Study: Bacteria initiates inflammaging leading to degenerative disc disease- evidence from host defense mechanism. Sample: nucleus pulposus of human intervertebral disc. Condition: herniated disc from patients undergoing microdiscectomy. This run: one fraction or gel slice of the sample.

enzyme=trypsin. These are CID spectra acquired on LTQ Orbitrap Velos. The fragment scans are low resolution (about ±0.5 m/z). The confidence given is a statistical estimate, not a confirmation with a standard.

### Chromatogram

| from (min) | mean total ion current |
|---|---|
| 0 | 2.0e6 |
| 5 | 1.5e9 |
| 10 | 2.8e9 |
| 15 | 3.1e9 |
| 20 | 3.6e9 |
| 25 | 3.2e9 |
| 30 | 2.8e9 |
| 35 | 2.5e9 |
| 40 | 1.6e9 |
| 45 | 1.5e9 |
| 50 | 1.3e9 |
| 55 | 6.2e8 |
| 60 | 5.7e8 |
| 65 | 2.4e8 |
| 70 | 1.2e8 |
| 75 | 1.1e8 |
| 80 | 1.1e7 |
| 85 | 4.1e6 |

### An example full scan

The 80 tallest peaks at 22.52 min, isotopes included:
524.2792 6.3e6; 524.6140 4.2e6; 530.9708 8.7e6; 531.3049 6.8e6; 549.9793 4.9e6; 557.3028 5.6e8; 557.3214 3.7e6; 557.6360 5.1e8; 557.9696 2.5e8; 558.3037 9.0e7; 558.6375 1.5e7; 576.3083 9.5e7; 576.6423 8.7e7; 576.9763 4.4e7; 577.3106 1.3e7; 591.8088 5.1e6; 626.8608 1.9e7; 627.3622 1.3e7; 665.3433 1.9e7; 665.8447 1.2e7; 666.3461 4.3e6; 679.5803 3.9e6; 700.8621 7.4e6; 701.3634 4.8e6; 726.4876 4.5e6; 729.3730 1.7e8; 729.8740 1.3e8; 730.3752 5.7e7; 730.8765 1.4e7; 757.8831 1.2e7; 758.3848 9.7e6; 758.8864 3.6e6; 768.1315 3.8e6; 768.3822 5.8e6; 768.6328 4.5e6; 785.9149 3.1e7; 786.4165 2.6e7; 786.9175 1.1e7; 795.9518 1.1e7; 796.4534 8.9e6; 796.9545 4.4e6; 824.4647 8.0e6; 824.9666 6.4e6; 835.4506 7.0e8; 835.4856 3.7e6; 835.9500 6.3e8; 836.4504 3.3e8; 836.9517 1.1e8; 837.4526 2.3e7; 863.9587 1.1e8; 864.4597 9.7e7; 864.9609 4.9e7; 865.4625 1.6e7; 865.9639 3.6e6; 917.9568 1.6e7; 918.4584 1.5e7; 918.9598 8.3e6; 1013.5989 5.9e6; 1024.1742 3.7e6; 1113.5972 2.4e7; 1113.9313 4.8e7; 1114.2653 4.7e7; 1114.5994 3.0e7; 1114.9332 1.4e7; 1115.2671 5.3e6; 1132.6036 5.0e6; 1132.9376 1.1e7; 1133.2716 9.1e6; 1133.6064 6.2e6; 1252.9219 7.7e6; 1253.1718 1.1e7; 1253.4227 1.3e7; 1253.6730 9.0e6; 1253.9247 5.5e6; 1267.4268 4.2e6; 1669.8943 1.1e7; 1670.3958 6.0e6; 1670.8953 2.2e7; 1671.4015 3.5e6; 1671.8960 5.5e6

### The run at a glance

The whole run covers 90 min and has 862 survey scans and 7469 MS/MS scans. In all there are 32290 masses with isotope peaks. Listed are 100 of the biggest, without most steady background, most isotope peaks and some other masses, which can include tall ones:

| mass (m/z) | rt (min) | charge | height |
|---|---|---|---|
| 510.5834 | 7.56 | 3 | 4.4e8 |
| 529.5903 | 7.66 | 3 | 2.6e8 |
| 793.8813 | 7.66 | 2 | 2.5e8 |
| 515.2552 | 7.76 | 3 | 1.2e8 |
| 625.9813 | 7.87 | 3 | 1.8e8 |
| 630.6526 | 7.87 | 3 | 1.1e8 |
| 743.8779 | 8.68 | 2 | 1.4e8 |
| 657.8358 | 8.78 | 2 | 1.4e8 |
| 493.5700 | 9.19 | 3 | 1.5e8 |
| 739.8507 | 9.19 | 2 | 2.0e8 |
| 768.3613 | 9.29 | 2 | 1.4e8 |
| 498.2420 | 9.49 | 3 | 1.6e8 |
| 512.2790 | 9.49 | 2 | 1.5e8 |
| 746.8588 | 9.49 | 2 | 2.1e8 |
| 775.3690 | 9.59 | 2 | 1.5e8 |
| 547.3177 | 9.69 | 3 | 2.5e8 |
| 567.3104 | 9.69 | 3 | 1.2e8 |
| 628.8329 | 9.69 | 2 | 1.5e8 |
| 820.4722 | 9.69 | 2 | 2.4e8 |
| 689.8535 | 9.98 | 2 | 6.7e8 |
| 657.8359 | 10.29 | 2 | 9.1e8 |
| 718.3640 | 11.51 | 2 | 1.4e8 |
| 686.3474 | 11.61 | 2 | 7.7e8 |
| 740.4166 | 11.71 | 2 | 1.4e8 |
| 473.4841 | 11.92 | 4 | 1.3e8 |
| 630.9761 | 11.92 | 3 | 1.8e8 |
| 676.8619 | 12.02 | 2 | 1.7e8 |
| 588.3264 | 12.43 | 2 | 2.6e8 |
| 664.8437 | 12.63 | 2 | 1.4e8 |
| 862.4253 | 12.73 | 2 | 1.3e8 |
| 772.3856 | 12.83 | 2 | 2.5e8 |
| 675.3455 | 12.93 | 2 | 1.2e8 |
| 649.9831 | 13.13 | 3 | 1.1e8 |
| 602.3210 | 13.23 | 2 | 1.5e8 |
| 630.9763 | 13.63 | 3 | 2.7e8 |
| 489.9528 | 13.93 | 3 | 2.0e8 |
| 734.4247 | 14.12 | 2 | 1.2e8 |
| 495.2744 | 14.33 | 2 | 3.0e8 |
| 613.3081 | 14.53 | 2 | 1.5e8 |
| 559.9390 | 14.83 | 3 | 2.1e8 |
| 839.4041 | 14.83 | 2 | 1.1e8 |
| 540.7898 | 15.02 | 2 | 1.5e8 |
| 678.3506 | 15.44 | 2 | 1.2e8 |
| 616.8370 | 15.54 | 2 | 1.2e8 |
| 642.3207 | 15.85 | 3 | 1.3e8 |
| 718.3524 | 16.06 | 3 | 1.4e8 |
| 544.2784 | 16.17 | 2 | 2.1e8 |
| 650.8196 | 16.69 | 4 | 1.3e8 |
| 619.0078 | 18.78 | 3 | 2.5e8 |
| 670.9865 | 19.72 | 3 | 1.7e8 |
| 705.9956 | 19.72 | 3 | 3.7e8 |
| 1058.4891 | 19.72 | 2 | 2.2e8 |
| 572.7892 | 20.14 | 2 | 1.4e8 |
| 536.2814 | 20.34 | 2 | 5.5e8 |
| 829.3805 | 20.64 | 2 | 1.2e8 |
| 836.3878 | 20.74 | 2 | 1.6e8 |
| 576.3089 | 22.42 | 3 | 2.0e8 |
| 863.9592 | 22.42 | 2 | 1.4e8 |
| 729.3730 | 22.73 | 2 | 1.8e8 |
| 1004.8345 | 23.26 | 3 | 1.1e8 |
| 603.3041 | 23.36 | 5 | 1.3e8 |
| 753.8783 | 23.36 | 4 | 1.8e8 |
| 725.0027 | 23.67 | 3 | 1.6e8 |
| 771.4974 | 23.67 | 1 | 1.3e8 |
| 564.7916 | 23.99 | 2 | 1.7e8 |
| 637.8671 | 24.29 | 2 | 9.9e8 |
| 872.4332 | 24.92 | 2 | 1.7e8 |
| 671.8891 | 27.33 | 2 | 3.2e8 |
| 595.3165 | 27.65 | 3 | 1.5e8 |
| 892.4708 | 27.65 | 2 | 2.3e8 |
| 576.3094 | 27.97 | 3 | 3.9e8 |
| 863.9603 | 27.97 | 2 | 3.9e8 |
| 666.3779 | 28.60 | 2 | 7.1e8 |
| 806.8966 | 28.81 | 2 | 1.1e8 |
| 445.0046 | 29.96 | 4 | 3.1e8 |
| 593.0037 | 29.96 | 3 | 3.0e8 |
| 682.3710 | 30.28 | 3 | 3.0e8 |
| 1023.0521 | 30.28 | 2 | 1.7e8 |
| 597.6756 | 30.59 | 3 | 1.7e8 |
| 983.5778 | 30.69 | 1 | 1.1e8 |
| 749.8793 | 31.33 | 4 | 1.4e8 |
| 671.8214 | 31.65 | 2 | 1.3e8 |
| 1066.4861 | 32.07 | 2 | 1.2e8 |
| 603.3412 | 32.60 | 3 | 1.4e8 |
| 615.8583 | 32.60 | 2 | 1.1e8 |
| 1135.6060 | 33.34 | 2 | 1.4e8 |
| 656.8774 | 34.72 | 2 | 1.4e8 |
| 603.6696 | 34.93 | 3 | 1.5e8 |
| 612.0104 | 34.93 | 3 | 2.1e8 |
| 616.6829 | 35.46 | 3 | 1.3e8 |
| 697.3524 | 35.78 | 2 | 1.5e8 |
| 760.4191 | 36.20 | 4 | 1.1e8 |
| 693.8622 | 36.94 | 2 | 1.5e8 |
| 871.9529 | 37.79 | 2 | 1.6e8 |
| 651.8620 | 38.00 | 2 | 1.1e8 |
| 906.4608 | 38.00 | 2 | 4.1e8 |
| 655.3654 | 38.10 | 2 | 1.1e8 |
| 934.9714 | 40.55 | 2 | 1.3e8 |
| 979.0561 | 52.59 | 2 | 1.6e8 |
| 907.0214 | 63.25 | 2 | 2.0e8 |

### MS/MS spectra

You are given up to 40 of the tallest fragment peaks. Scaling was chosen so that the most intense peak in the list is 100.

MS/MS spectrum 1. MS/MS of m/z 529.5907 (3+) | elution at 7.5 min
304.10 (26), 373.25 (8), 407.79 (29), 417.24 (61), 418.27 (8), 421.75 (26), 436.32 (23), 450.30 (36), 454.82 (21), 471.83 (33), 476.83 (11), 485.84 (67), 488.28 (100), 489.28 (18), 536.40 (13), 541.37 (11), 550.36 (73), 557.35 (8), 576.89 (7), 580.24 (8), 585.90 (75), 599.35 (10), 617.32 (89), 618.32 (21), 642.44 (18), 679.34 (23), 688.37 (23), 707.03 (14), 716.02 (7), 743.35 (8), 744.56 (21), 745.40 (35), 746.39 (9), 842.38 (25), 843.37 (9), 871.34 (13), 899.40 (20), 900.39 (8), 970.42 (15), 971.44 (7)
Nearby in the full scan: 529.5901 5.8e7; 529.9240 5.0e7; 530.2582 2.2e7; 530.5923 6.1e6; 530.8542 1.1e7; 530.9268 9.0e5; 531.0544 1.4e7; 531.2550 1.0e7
Peptide call: (+42.01)-ENMAEEELLPLEK - 0.80; or something else - 0.20
Source protein: tRNA (guanine(27)-N(2))-dimethyltransferase (TRMT1L, Q7Z2T5), if the peptide is right
Ions assigned:
* 417.24 = b3
* 418.27 = b3 13C
* 421.75 = y7++
* 476.83 = y8-H2O++
* 485.84 = y8++
* 488.28 = b4
* 489.28 = b4 13C
* 541.37 = y9-H2O++
* 550.36 = y9++
* 576.89 = y10-H2O++
* 585.90 = y10++
* 599.35 = y5 or b5-H2O
* 617.32 = b5
* 618.32 = b5 13C
* 642.44 = y11-H2O++
* 970.42 = b8-H2O

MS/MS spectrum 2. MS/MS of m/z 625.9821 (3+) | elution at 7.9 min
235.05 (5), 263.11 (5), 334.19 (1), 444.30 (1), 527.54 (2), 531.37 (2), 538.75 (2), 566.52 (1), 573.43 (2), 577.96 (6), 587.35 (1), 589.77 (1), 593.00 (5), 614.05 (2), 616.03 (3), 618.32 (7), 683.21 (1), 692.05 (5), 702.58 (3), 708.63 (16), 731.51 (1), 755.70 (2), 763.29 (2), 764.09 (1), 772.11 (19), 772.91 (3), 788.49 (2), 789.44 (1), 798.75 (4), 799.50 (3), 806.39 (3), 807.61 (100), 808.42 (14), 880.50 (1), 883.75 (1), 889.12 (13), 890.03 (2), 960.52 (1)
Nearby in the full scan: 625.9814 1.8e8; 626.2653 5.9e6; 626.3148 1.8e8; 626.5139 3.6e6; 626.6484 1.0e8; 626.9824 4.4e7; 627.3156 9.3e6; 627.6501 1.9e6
Peptide call: VYAC(+57.02)EVTHQGLSSPVTK - 0.99
Source protein: Immunoglobulin kappa light chain (P0DOX7) (or a close relative)
Ions assigned:
* 235.05 = a2
* 263.11 = b2
* 527.54 = y10++
* 531.37 = y5
* 538.75 = y15+++
* 573.43 = b10++
* 577.96 = y11++
* 618.32 = y6
* 692.05 = y13++
* 708.63 = b13-NH3++
* 772.11 = y14++
* 788.49 = y8
* 789.44 = y8 13C
* 807.61 = y15++
* 889.12 = y16++

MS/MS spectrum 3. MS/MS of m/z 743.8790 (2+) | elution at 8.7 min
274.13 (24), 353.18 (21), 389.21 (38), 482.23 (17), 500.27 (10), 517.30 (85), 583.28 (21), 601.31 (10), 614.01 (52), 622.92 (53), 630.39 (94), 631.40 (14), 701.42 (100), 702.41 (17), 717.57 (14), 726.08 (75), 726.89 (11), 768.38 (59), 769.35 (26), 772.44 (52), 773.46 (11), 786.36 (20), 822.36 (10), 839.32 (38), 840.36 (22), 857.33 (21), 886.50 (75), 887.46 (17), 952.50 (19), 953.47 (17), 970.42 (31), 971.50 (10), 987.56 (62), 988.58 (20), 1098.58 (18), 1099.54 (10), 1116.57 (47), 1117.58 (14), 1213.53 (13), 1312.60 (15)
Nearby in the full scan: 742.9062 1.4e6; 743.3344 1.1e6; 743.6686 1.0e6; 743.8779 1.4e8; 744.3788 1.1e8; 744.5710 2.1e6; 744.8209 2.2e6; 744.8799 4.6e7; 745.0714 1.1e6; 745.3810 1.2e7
Peptide call: ELQETNAALQDVR - 0.99
Source protein: Cartilage oligomeric matrix protein (COMP, P49747)
Ions assigned:
* 274.13 = y2
* 353.18 = b3-H2O
* 389.21 = y3
* 482.23 = b4-H2O
* 500.27 = b4
* 517.30 = y4
* 583.28 = b5-H2O
* 601.31 = b5
* 614.01 = y11-H2O++
* 622.92 = y11++
* 630.39 = y5
* 631.40 = y5 13C
* 701.42 = y6
* 702.41 = y6 13C
* 768.38 = b7-H2O
* 772.44 = y7
* 773.46 = y7 13C
* 786.36 = b7
* 839.32 = b8-H2O
* 857.33 = b8
* 886.50 = y8
* 887.46 = y8 13C
* 952.50 = b9-H2O
* 970.42 = b9
* 971.50 = b9 13C
* 987.56 = y9
* 988.58 = y9 13C
* 1098.58 = b10
* 1116.57 = y10
* 1117.58 = y10 13C
* 1213.53 = b11
* 1312.60 = b12

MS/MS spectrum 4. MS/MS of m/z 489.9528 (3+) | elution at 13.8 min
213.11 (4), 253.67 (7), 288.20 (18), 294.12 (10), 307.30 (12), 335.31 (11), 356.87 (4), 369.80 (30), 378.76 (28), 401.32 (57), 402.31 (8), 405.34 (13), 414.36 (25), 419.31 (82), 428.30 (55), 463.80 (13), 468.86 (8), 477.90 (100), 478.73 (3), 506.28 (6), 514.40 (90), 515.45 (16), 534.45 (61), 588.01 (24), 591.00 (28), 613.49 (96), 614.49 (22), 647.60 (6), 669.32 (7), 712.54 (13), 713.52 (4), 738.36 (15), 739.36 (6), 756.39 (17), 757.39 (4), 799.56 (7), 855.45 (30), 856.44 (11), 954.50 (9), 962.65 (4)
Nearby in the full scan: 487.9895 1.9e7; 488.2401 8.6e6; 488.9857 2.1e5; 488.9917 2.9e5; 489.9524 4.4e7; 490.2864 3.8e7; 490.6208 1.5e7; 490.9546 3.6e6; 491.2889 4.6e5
Peptide call: RHPDYSVVLLLR - 0.99
Source protein: Albumin (ALB, P02768)
Ions assigned:
* 253.67 = b4++
* 288.20 = y2
* 294.12 = b2
* 307.30 = y5++
* 335.31 = b5++
* 369.80 = b6-H2O++
* 378.76 = b6++
* 401.32 = y3
* 402.31 = y3 13C
* 419.31 = b7-H2O++
* 428.30 = b7++
* 468.86 = b8-H2O++
* 477.90 = b8++
* 506.28 = b4
* 514.40 = y4
* 515.45 = y4 13C
* 534.45 = b9++
* 588.01 = y10++
* 591.00 = b10++
* 613.49 = y5
* 614.49 = y5 13C
* 669.32 = b5
* 712.54 = y6
* 713.52 = y6 13C
* 738.36 = b6-H2O
* 756.39 = b6
* 757.39 = b6 13C
* 799.56 = y7
* 855.45 = b7
* 856.44 = b7 13C
* 954.50 = b8
* 962.65 = y8

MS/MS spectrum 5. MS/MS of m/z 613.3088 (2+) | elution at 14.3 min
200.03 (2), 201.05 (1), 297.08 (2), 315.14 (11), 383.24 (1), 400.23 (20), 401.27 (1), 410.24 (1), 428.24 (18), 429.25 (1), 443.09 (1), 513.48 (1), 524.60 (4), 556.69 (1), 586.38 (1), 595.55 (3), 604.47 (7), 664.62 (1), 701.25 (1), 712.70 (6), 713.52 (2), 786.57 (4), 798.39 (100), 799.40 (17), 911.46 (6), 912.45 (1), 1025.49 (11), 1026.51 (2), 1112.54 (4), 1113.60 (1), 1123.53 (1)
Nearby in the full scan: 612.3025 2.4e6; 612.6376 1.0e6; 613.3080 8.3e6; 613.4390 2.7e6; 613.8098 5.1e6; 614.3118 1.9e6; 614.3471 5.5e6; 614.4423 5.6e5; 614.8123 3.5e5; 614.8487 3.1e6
Peptide call: ISNIPDEYFK - 0.99
Source protein: Lumican (LUM, P51884)
Ions assigned:
* 297.08 = b3-H2O
* 315.14 = b3
* 400.23 = a4
* 410.24 = b4-H2O
* 428.24 = b4
* 429.25 = b4 13C
* 604.47 = precursor-H2O++
* 798.39 = y6
* 799.40 = y6 13C
* 911.46 = y7
* 912.45 = y7 13C
* 1025.49 = y8
* 1026.51 = y8 13C
* 1112.54 = y9
* 1113.60 = y9 13C

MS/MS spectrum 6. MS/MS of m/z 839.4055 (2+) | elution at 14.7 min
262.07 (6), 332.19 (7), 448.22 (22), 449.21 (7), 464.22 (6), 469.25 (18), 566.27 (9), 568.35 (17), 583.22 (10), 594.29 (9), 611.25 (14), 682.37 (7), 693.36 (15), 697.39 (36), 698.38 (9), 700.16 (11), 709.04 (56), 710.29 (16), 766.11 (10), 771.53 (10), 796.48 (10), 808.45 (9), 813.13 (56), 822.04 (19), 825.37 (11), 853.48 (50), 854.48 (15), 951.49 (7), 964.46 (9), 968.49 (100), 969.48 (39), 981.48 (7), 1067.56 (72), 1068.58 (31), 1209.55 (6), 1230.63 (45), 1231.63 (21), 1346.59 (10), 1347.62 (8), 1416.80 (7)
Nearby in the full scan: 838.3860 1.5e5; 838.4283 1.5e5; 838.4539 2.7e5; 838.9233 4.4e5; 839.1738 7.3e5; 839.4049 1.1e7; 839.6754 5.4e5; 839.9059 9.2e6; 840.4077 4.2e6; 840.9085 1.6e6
Peptide call: FNWYVDGVEVHNAK - 0.99
Source protein: Immunoglobulin gamma-1 heavy chain (P0DOX5) (or a close relative)
Ions assigned:
* 262.07 = b2
* 332.19 = y3
* 448.22 = b3
* 449.21 = b3 13C
* 469.25 = y4
* 568.35 = y5
* 583.22 = a4
* 594.29 = b4-NH3
* 611.25 = b4
* 682.37 = a5
* 693.36 = b5-NH3
* 697.39 = y6
* 698.38 = y6 13C
* 709.04 = y12++
* 710.29 = b5
* 766.11 = y13++
* 796.48 = y7
* 808.45 = b6-NH3
* 825.37 = b6
* 853.48 = y8
* 854.48 = y8 13C
* 951.49 = y9-NH3
* 964.46 = b8-NH3
* 968.49 = y9
* 969.48 = y9 13C
* 981.48 = b8
* 1067.56 = y10
* 1068.58 = y10 13C
* 1209.55 = b10
* 1230.63 = y11
* 1231.63 = y11 13C
* 1346.59 = b11
* 1347.62 = b11 13C
* 1416.80 = y12

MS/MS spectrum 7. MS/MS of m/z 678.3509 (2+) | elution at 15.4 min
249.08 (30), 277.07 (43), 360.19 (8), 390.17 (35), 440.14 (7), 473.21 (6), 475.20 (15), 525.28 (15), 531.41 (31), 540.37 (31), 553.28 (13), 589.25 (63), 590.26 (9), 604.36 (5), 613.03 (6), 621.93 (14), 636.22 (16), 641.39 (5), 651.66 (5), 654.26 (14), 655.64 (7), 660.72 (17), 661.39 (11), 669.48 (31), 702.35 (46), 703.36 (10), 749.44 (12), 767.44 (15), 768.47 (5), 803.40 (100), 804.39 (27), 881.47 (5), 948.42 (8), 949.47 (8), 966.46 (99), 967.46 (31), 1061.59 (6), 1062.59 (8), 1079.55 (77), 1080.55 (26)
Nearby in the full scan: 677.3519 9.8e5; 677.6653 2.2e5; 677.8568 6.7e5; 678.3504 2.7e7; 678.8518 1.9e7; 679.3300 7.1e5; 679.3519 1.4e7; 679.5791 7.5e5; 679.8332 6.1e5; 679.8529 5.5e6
Peptide call: IYLYTLNDNAR - 0.99
Source protein: Fibronectin (FN1, P02751)
Ions assigned:
* 249.08 = a2
* 277.07 = b2
* 360.19 = y3
* 390.17 = b3
* 475.20 = y4
* 525.28 = a4
* 540.37 = y9++
* 553.28 = b4
* 589.25 = y5
* 590.26 = y5 13C
* 613.03 = y10-H2O++
* 621.93 = y10++
* 654.26 = b5
* 669.48 = precursor-H2O++
* 702.35 = y6
* 703.36 = y6 13C
* 749.44 = b6-H2O
* 767.44 = b6
* 768.47 = b6 13C
* 803.40 = y7
* 804.39 = y7 13C
* 881.47 = b7
* 948.42 = y8-H2O
* 966.46 = y8
* 967.46 = y8 13C
* 1061.59 = y9-H2O
* 1062.59 = y9-NH3
* 1079.55 = y9
* 1080.55 = y9 13C

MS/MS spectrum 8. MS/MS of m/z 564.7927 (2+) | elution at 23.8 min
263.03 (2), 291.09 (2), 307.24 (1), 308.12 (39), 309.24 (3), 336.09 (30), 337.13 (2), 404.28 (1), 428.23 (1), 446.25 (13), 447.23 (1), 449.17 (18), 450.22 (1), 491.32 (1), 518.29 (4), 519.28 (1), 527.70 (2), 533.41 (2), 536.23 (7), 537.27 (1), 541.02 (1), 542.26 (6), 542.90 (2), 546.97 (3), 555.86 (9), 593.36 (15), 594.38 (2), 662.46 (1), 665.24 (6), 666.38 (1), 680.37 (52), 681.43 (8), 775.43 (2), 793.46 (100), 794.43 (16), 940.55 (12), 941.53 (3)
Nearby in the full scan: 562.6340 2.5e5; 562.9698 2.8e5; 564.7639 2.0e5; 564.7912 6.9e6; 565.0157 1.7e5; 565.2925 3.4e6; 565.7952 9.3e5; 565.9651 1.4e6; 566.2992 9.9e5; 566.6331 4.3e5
Peptide call: (+57.02)-MFLSFPTTK - 0.75; or M(+57.02)FLSFPTTK - 0.15
Positional isomers that this scan does not fully resolve.
Source protein: Hemoglobin subunit alpha (HBA1, P69905) (or a close relative)
Ions assigned for the leading candidate:
* 308.12 = a2
* 336.09 = b2
* 446.25 = y4
* 447.23 = y4 13C
* 449.17 = b3
* 450.22 = b3 13C
* 518.29 = b4-H2O
* 519.28 = b4-H2O 13C
* 536.23 = b4
* 537.27 = b4 13C
* 555.86 = precursor-H2O++
* 593.36 = y5
* 594.38 = y5 13C
* 665.24 = b5-H2O
* 666.38 = b5-H2O 13C
* 680.37 = y6
* 681.43 = y6 13C
* 775.43 = y7-H2O
* 793.46 = y7
* 794.43 = y7 13C
* 940.55 = y8
* 941.53 = y8 13C

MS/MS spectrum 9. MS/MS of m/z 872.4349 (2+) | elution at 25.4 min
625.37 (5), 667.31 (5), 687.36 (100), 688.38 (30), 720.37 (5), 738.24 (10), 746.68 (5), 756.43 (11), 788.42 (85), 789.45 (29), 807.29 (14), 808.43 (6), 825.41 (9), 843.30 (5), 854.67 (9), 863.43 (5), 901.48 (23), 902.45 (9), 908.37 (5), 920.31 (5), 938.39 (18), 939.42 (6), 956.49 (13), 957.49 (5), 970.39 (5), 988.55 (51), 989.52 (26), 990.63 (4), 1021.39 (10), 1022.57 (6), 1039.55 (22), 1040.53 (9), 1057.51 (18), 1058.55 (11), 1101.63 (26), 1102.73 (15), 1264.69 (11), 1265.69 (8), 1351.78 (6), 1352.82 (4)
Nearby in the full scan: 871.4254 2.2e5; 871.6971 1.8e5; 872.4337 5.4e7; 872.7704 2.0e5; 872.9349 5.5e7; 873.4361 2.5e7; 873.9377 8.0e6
Peptide call: YAASSYLSLTPEQWK - 0.99
Source protein: Immunoglobulin lambda-1 light chain (P0DOX8) (or a close relative)
Ions assigned:
* 625.37 = b6-H2O
* 687.36 = y5
* 688.38 = y5 13C
* 756.43 = b7
* 788.42 = y6
* 789.45 = y6 13C
* 825.41 = b8-H2O
* 843.30 = b8
* 863.43 = precursor-H2O++
* 901.48 = y7
* 902.45 = y7 13C
* 938.39 = b9-H2O
* 939.42 = b9-H2O 13C
* 956.49 = b9
* 957.49 = b9 13C
* 970.39 = y8-H2O
* 988.55 = y8
* 989.52 = y8 13C
* 1039.55 = b10-H2O
* 1040.53 = b10-H2O 13C
* 1057.51 = b10
* 1058.55 = b10 13C
* 1101.63 = y9
* 1102.73 = y9 13C
* 1264.69 = y10
* 1265.69 = y10 13C
* 1351.78 = y11
* 1352.82 = y11 13C

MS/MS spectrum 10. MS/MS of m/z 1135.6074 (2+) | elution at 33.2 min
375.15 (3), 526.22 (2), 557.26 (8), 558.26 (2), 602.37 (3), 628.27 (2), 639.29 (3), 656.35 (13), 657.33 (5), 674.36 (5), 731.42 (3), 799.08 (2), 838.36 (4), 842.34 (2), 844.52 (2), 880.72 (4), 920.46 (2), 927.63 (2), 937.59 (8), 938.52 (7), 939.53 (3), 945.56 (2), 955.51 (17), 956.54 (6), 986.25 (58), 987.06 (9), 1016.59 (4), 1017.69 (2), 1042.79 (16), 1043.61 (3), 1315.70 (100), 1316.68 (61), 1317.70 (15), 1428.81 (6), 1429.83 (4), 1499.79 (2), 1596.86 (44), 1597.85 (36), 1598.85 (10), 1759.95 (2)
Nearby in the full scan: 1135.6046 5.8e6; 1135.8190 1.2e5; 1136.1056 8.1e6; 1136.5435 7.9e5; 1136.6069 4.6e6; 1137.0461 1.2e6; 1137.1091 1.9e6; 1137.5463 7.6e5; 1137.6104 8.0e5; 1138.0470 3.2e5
Peptide call: VSLPNYPAIPSDATLEVQSLR - 0.99
Source protein: Aggrecan core protein (ACAN, P16112)
Ions assigned:
* 375.15 = y3
* 557.26 = y10-H2O++
* 602.37 = y5
* 656.35 = b6-H2O
* 674.36 = b6
* 731.42 = y6
* 842.34 = b8
* 844.52 = y7
* 880.72 = y16++
* 937.59 = b9-H2O or y17++
* 945.56 = y8
* 955.51 = b9
* 956.54 = b9 13C
* 986.25 = y18++
* 1016.59 = y9
* 1017.69 = y9 13C
* 1042.79 = y19++
* 1315.70 = y12
* 1316.68 = y12 13C
* 1428.81 = y13
* 1429.83 = y13 13C
* 1499.79 = y14
* 1596.86 = y15
* 1597.85 = y15 13C
* 1759.95 = y16

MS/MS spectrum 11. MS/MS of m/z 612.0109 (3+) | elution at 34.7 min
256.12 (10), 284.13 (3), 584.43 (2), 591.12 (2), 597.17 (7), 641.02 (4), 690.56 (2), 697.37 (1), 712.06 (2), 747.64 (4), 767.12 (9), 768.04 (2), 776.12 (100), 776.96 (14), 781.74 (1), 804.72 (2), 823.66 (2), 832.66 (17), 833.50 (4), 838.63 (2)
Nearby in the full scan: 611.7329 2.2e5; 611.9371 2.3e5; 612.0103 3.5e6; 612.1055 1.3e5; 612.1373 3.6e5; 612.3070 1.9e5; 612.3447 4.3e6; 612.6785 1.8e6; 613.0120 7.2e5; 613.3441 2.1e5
Peptide call: (+57.02)-LLGNVLVC(+57.02)VLAHHFGK - 0.35; or something else - 0.65
Source protein: Hemoglobin subunit beta (HBB, P68871) (or a close relative), if the peptide is right
Ions assigned:
* 256.12 = a2
* 284.13 = b2
* 584.43 = y10++
* 641.02 = y11++
* 690.56 = y12++
* 747.64 = y13++
* 767.12 = y14-H2O++
* 776.12 = y14++
* 832.66 = y15++

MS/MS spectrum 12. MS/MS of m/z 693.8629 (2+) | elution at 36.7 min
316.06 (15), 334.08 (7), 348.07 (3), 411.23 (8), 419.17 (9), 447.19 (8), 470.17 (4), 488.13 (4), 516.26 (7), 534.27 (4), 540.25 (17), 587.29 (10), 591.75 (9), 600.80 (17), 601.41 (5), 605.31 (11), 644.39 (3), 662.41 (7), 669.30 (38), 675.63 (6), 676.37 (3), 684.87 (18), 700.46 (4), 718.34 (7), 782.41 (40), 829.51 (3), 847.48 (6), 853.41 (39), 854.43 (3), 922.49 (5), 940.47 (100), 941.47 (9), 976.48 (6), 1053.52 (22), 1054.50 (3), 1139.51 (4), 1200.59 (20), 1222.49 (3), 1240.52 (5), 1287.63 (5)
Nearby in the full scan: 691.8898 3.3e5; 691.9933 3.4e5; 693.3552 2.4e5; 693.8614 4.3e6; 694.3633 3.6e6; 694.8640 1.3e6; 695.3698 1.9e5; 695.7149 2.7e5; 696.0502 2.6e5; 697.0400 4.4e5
Peptide call: VSFLSALEEYTK - 0.99
Source protein: Apolipoprotein A-I (APOA1, P02647)
Ions assigned:
* 316.06 = b3-H2O
* 334.08 = b3
* 411.23 = y3
* 419.17 = a4
* 447.19 = b4
* 516.26 = b5-H2O
* 534.27 = b5
* 540.25 = y4
* 587.29 = b6-H2O
* 591.75 = y10-H2O++
* 600.80 = y10++
* 605.31 = b6
* 644.39 = y11++
* 669.30 = y5
* 684.87 = precursor-H2O++
* 700.46 = b7-H2O
* 718.34 = b7
* 782.41 = y6
* 829.51 = b8-H2O
* 847.48 = b8
* 853.41 = y7
* 854.43 = y7 13C
* 922.49 = y8-H2O
* 940.47 = y8
* 941.47 = y8 13C
* 976.48 = b9
* 1053.52 = y9
* 1054.50 = y9 13C
* 1139.51 = b10
* 1200.59 = y10
* 1222.49 = b11-H2O
* 1240.52 = b11
* 1287.63 = y11

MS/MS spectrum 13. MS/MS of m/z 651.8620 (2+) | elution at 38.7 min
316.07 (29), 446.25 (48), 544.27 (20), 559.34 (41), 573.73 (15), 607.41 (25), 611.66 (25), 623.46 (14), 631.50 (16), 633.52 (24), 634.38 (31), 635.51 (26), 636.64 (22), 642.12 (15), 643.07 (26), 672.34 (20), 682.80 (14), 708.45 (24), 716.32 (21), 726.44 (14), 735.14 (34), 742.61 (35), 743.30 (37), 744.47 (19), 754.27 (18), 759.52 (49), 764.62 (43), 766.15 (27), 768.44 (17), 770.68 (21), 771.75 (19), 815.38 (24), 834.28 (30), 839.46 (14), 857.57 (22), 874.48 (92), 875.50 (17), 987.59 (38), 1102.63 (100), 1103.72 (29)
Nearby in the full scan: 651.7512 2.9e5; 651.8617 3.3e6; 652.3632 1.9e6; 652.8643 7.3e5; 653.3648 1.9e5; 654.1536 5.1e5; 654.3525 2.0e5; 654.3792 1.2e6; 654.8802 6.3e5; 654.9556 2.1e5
Peptide call: SLDLDSIIAEVK - 0.99
Source protein: Keratin, type II cytoskeletal 1 (KRT1, P04264) (or a close relative), a common contaminant
Ions assigned:
* 316.07 = b3
* 446.25 = y4
* 544.27 = b5
* 559.34 = y5
* 643.07 = precursor-H2O++
* 672.34 = y6
* 726.44 = b7-H2O
* 759.52 = y7
* 839.46 = b8-H2O
* 857.57 = b8
* 874.48 = y8
* 875.50 = y8 13C
* 987.59 = y9
* 1102.63 = y10
* 1103.72 = y10 13C

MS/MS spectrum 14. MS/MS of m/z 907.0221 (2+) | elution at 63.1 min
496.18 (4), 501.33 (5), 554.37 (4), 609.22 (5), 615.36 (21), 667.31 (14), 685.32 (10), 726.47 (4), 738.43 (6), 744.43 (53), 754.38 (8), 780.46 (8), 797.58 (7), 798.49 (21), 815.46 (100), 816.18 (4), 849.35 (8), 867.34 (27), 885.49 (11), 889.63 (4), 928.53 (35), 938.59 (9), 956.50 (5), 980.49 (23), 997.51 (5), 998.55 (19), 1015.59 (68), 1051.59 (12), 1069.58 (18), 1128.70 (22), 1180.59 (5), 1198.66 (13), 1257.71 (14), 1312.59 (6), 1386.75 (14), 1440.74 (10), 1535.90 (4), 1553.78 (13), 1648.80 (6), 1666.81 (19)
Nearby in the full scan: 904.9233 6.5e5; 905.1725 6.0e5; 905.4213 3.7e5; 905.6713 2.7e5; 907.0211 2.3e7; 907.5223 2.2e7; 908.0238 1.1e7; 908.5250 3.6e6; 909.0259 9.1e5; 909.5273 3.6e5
Peptide call: LSLLEELSLAENQLLK - 0.99
Source protein: Mimecan (OGN, P20774)
Ions assigned:
* 501.33 = y4
* 615.36 = y5
* 667.31 = b6-H2O
* 685.32 = b6
* 726.47 = y6-H2O
* 744.43 = y6
* 780.46 = b7-H2O
* 797.58 = y7-H2O
* 798.49 = b7
* 815.46 = y7
* 867.34 = b8-H2O
* 885.49 = b8
* 928.53 = y8
* 980.49 = b9-H2O
* 997.51 = y9-H2O
* 998.55 = b9
* 1015.59 = y9
* 1051.59 = b10-H2O
* 1069.58 = b10
* 1128.70 = y10
* 1180.59 = b11-H2O
* 1198.66 = b11
* 1257.71 = y11
* 1312.59 = b12
* 1386.75 = y12
* 1440.74 = b13
* 1535.90 = b14-H2O
* 1553.78 = b14
* 1648.80 = b15-H2O
* 1666.81 = b15

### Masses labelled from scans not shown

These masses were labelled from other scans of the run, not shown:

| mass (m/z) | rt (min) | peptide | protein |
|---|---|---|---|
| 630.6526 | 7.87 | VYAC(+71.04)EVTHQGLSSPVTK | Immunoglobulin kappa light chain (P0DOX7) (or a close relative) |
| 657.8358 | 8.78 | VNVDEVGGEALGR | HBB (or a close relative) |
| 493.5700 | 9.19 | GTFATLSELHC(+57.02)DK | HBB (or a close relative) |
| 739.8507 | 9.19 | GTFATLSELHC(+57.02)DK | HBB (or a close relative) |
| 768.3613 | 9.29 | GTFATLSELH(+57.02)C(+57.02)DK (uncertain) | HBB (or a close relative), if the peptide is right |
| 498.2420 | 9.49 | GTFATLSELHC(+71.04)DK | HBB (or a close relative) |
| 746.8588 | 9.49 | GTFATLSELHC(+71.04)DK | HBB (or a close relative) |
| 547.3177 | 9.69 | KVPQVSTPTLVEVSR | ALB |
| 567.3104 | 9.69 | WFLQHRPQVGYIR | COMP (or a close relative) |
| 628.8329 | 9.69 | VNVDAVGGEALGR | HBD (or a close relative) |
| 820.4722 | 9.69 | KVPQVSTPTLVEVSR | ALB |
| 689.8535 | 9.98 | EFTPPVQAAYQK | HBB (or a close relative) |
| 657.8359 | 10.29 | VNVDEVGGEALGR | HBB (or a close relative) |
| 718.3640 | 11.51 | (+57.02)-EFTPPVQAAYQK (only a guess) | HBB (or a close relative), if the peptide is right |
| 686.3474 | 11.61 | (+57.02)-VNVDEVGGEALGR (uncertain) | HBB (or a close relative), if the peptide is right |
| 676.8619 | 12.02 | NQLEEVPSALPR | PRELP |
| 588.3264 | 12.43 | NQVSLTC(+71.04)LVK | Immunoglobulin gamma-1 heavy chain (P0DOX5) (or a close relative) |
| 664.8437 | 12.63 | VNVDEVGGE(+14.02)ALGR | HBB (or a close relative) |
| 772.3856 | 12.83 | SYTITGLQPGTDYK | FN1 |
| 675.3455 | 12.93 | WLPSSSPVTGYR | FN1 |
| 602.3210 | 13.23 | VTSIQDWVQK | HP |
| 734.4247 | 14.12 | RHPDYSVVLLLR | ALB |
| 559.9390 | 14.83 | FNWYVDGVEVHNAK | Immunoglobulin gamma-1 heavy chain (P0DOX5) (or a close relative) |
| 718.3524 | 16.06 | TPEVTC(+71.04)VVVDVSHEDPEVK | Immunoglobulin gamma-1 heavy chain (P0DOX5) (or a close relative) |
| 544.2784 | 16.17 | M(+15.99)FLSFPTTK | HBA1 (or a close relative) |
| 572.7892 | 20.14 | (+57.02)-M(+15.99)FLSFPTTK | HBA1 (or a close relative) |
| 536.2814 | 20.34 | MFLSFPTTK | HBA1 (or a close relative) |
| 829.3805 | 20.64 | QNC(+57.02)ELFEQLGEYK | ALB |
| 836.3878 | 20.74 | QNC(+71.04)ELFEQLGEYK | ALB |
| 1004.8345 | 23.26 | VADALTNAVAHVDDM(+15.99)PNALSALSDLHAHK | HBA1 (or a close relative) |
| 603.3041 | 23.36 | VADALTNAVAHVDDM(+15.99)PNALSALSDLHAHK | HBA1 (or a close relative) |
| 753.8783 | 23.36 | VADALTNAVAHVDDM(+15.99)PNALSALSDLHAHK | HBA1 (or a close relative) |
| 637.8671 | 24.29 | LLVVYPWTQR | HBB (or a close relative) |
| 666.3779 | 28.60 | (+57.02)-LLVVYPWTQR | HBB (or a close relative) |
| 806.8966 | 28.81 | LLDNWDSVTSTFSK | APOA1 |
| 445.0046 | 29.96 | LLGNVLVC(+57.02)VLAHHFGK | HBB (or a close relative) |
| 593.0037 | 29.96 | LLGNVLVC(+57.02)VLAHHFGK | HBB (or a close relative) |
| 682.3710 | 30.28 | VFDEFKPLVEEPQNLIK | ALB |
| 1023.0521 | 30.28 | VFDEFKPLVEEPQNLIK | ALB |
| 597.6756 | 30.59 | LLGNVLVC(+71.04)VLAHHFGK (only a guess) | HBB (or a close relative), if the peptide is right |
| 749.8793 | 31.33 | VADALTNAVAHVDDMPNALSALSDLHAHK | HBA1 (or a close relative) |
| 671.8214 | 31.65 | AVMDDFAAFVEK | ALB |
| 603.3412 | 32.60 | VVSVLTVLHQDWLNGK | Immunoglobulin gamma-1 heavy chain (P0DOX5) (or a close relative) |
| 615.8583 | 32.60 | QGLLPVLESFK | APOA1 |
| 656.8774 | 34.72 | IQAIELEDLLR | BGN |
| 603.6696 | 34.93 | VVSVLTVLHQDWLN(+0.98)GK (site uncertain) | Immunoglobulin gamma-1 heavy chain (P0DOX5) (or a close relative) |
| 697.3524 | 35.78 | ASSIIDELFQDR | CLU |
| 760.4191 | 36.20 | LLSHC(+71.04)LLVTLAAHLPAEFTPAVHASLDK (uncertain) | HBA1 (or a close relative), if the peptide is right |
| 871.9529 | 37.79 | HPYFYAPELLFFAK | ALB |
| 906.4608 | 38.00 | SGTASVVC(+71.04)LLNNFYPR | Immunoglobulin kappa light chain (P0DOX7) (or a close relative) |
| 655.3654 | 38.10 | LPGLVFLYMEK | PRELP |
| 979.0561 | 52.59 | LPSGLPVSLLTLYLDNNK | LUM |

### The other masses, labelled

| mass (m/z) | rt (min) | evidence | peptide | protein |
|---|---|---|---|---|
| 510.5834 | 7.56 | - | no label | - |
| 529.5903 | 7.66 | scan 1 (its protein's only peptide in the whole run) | (+42.01)-ENMAEEELLPLEK (uncertain) | TRMT1L, if the peptide is right (rests on one peptide) |
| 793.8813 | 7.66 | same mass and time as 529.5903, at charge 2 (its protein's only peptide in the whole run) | (+42.01)-ENMAEEELLPLEK (uncertain) | TRMT1L, if the peptide is right (rests on one peptide) |
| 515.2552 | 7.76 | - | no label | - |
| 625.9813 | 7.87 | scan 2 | VYAC(+57.02)EVTHQGLSSPVTK | Immunoglobulin kappa light chain (P0DOX7) (or a close relative) |
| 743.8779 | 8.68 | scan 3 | ELQETNAALQDVR | COMP |
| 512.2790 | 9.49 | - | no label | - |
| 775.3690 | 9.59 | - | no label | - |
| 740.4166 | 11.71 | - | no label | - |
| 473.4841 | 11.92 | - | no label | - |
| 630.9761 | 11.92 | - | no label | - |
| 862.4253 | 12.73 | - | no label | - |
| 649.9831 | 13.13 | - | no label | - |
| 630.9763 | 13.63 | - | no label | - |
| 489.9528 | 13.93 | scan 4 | RHPDYSVVLLLR | ALB |
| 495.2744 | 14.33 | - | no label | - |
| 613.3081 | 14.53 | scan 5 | ISNIPDEYFK | LUM |
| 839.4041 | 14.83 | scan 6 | FNWYVDGVEVHNAK | Immunoglobulin gamma-1 heavy chain (P0DOX5) (or a close relative) |
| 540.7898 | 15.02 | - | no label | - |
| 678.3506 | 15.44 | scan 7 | IYLYTLNDNAR | FN1 |
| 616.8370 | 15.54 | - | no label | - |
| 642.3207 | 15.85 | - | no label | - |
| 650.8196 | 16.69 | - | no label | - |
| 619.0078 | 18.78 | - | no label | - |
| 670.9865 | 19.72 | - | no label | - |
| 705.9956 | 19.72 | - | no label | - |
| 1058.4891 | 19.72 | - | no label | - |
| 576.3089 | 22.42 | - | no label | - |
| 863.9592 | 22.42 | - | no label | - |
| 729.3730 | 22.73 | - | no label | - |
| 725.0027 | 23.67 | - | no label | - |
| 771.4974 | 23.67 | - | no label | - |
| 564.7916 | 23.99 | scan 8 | (+57.02)-MFLSFPTTK (site uncertain) | HBA1 (or a close relative) |
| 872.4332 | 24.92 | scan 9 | YAASSYLSLTPEQWK | Immunoglobulin lambda-1 light chain (P0DOX8) (or a close relative) |
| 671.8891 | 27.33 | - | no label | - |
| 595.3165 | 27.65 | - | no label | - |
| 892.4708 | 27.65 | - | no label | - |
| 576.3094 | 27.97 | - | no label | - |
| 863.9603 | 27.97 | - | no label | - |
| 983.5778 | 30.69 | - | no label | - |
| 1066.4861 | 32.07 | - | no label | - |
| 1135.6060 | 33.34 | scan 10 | VSLPNYPAIPSDATLEVQSLR | ACAN |
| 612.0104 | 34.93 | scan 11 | (+57.02)-LLGNVLVC(+57.02)VLAHHFGK (only a guess) | HBB (or a close relative), if the peptide is right |
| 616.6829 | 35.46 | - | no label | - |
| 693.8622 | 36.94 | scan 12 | VSFLSALEEYTK | APOA1 |
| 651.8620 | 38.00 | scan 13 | SLDLDSIIAEVK | KRT1 (or a close relative), a contaminant |
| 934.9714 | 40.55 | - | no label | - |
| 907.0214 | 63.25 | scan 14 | LSLLEELSLAENQLLK | OGN |

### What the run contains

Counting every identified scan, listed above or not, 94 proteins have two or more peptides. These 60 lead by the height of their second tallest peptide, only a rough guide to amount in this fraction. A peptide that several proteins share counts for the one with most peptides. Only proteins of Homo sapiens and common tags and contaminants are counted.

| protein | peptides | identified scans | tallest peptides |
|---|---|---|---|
| Hemoglobin subunit beta (HBB, P68871) | 29 | 222 | 9.9e8 9.1e8 7.0e8 |
| Hemoglobin subunit alpha (HBA1, P69905) | 14 | 277 | 5.5e8 4.9e8 4.3e8 |
| Albumin (ALB, P02768) | 33 | 221 | 3.9e8 3.0e8 2.5e8 |
| Immunoglobulin gamma-1 heavy chain (P0DOX5) (or a close relative) | 14 | 75 | 2.6e8 2.4e8 2.1e8 |
| Immunoglobulin kappa light chain (P0DOX7) | 11 | 112 | 4.1e8 2.2e8 1.8e8 |
| Lumican (LUM, P51884) | 10 | 43 | 1.6e8 1.5e8 1.3e8 |
| Fibronectin (FN1, P02751) | 58 | 279 | 2.5e8 1.2e8 1.2e8 |
| Cartilage oligomeric matrix protein (COMP, P49747) | 16 | 196 | 1.4e8 1.2e8 3.9e7 |
| Mimecan (OGN, P20774) | 11 | 63 | 2.0e8 1.1e8 1.0e8 |
| Prolargin (PRELP, P51888) | 17 | 55 | 1.7e8 1.1e8 9.4e7 |
| Apolipoprotein A-I (APOA1, P02647) | 12 | 25 | 1.5e8 1.1e8 1.1e8 |
| Aggrecan core protein (ACAN, P16112) | 11 | 20 | 1.4e8 9.2e7 7.9e7 |
| Carbonic anhydrase 1 (CA1, P00915) | 11 | 37 | 1.8e8 8.5e7 6.7e7 |
| Proteoglycan 4 (PRG4, Q92954) | 12 | 32 | 1.1e8 7.4e7 5.7e7 |
| Keratin, type II cytoskeletal 1 (KRT1, P04264), a common contaminant | 19 | 42 | 1.1e8 7.0e7 4.0e7 |
| Clusterin (CLU, P10909) | 6 | 23 | 1.5e8 6.9e7 4.5e7 |
| Biglycan (BGN, P21810) | 12 | 25 | 1.4e8 6.5e7 2.6e7 |
| Chondroadherin (CHAD, O15335) | 11 | 51 | 6.6e7 6.3e7 5.7e7 |
| Keratin, type II cytoskeletal 2 epidermal (KRT2, P35908), a common contaminant | 14 | 20 | 6.5e7 6.3e7 2.0e7 |
| Peroxiredoxin-2 (PRDX2, P32119) | 8 | 29 | 6.2e7 5.6e7 3.7e7 |
| Alpha-1-antitrypsin (SERPINA1, P01009) | 10 | 30 | 7.2e7 5.0e7 2.4e7 |
| Keratin, type I cytoskeletal 10 (KRT10, P13645), a common contaminant | 15 | 38 | 4.5e7 4.5e7 3.0e7 |
| Fibromodulin (FMOD, Q06828) | 5 | 29 | 6.2e7 4.4e7 2.6e7 |
| Hemoglobin subunit delta (HBD, P02042) | 7 | 18 | 1.5e8 4.4e7 2.1e7 |
| Cartilage intermediate layer protein 1 (CILP, O75339) | 12 | 30 | 4.2e7 4.2e7 2.4e7 |
| Serotransferrin (TF, P02787) | 22 | 43 | 6.1e7 3.9e7 3.8e7 |
| Decorin (DCN, P07585) | 11 | 23 | 5.2e7 3.9e7 2.5e7 |
| Haptoglobin (HP, P00738) | 10 | 50 | 1.5e8 3.6e7 2.6e7 |
| Carbonic anhydrase 2 (CA2, P00918) | 7 | 15 | 8.4e7 3.6e7 2.7e7 |
| Hyaluronan and proteoglycan link protein 1 (HAPLN1, P10915) | 8 | 22 | 3.9e7 2.9e7 1.7e7 |
| Immunoglobulin heavy constant gamma 2 (IGHG2, P01859) | 3 | 10 | 5.6e7 2.7e7 1.3e7 |
| Serine protease HTRA1 (HTRA1, Q92743) | 4 | 6 | 2.4e7 2.3e7 1.0e7 |
| Immunoglobulin lambda-1 light chain (P0DOX8) (or a close relative) | 5 | 42 | 1.7e8 2.0e7 1.9e7 |
| Glyceraldehyde-3-phosphate dehydrogenase (GAPDH, P04406) | 7 | 15 | 2.2e7 2.0e7 1.3e7 |
| Complement C4-B (C4B, P0C0L5) | 18 | 28 | 4.6e7 1.7e7 8.2e6 |
| Lysozyme C (LYZ, P61626) | 4 | 11 | 8.3e7 1.4e7 3.3e6 |
| Lactadherin (MFGE8, Q08431) | 5 | 9 | 1.6e7 1.4e7 3.8e6 |
| Keratin, type I cytoskeletal 9 (KRT9, P35527), a common contaminant | 8 | 11 | 1.9e7 1.3e7 8.7e6 |
| Collagen alpha-1(II) chain (COL2A1, P02458) | 5 | 8 | 2.2e7 1.3e7 4.4e6 |
| Ribonuclease 4 (RNASE4, P34096) | 4 | 6 | 1.7e7 9.6e6 5.4e6 |
| Complement C3 (C3, P01024) | 21 | 33 | 1.2e7 9.5e6 9.3e6 |
| Cartilage intermediate layer protein 2 (CILP2, Q8IUL8) | 6 | 9 | 9.6e6 9.5e6 5.8e6 |
| Phosphoglycerate kinase 1 (PGK1, P00558) | 2 | 3 | 1.5e7 9.5e6 |
| Fibroblast growth factor-binding protein 2 (FGFBP2, Q9BYJ0) | 5 | 5 | 1.7e7 9.2e6 7.4e6 |
| Fibrinogen beta chain (FGB, P02675) | 6 | 6 | 1.5e7 8.9e6 6.7e6 |
| Immunoglobulin kappa variable 3-20 (IGKV3-20, P01619) | 3 | 6 | 1.1e8 8.8e6 3.9e6 |
| Immunoglobulin heavy constant alpha 1 (IGHA1, P01876) | 4 | 8 | 1.2e7 8.7e6 6.1e6 |
| Actin, cytoplasmic 2 (ACTG1, P63261) (or a close relative) | 5 | 6 | 2.4e7 8.1e6 6.7e6 |
| Triosephosphate isomerase (TPI1, P60174) | 4 | 4 | 8.9e6 7.6e6 3.9e6 |
| Immunoglobulin heavy constant gamma 3 (IGHG3, P01860) | 4 | 9 | 4.2e7 7.4e6 4.1e6 |
| Hemopexin (HPX, P02790) | 2 | 3 | 6.8e6 6.7e6 |
| Catalase (CAT, P04040) | 3 | 3 | 8.8e6 6.6e6 1.4e6 |
| Target of Nesh-SH3 (ABI3BP, Q7Z7G0) | 5 | 7 | 6.8e6 6.5e6 4.9e6 |
| Serum amyloid P-component (APCS, P02743) | 2 | 2 | 1.5e7 6.5e6 |
| Collagen alpha-2(XI) chain (COL11A2, P13942) | 4 | 4 | 8.9e6 6.2e6 4.2e6 |
| Versican core protein (VCAN, P13611) | 4 | 5 | 7.6e6 5.5e6 5.1e6 |
| Transthyretin (TTR, P02766) | 4 | 6 | 1.0e7 5.4e6 2.4e6 |
| L-lactate dehydrogenase A chain (LDHA, P00338) | 5 | 6 | 5.3e6 4.7e6 3.4e6 |
| Immunoglobulin kappa variable 1-33 (IGKV1-33, P01594) | 2 | 3 | 2.1e7 3.8e6 |
| Alpha-2-macroglobulin (A2M, P01023) | 6 | 7 | 4.0e6 3.4e6 3.1e6 |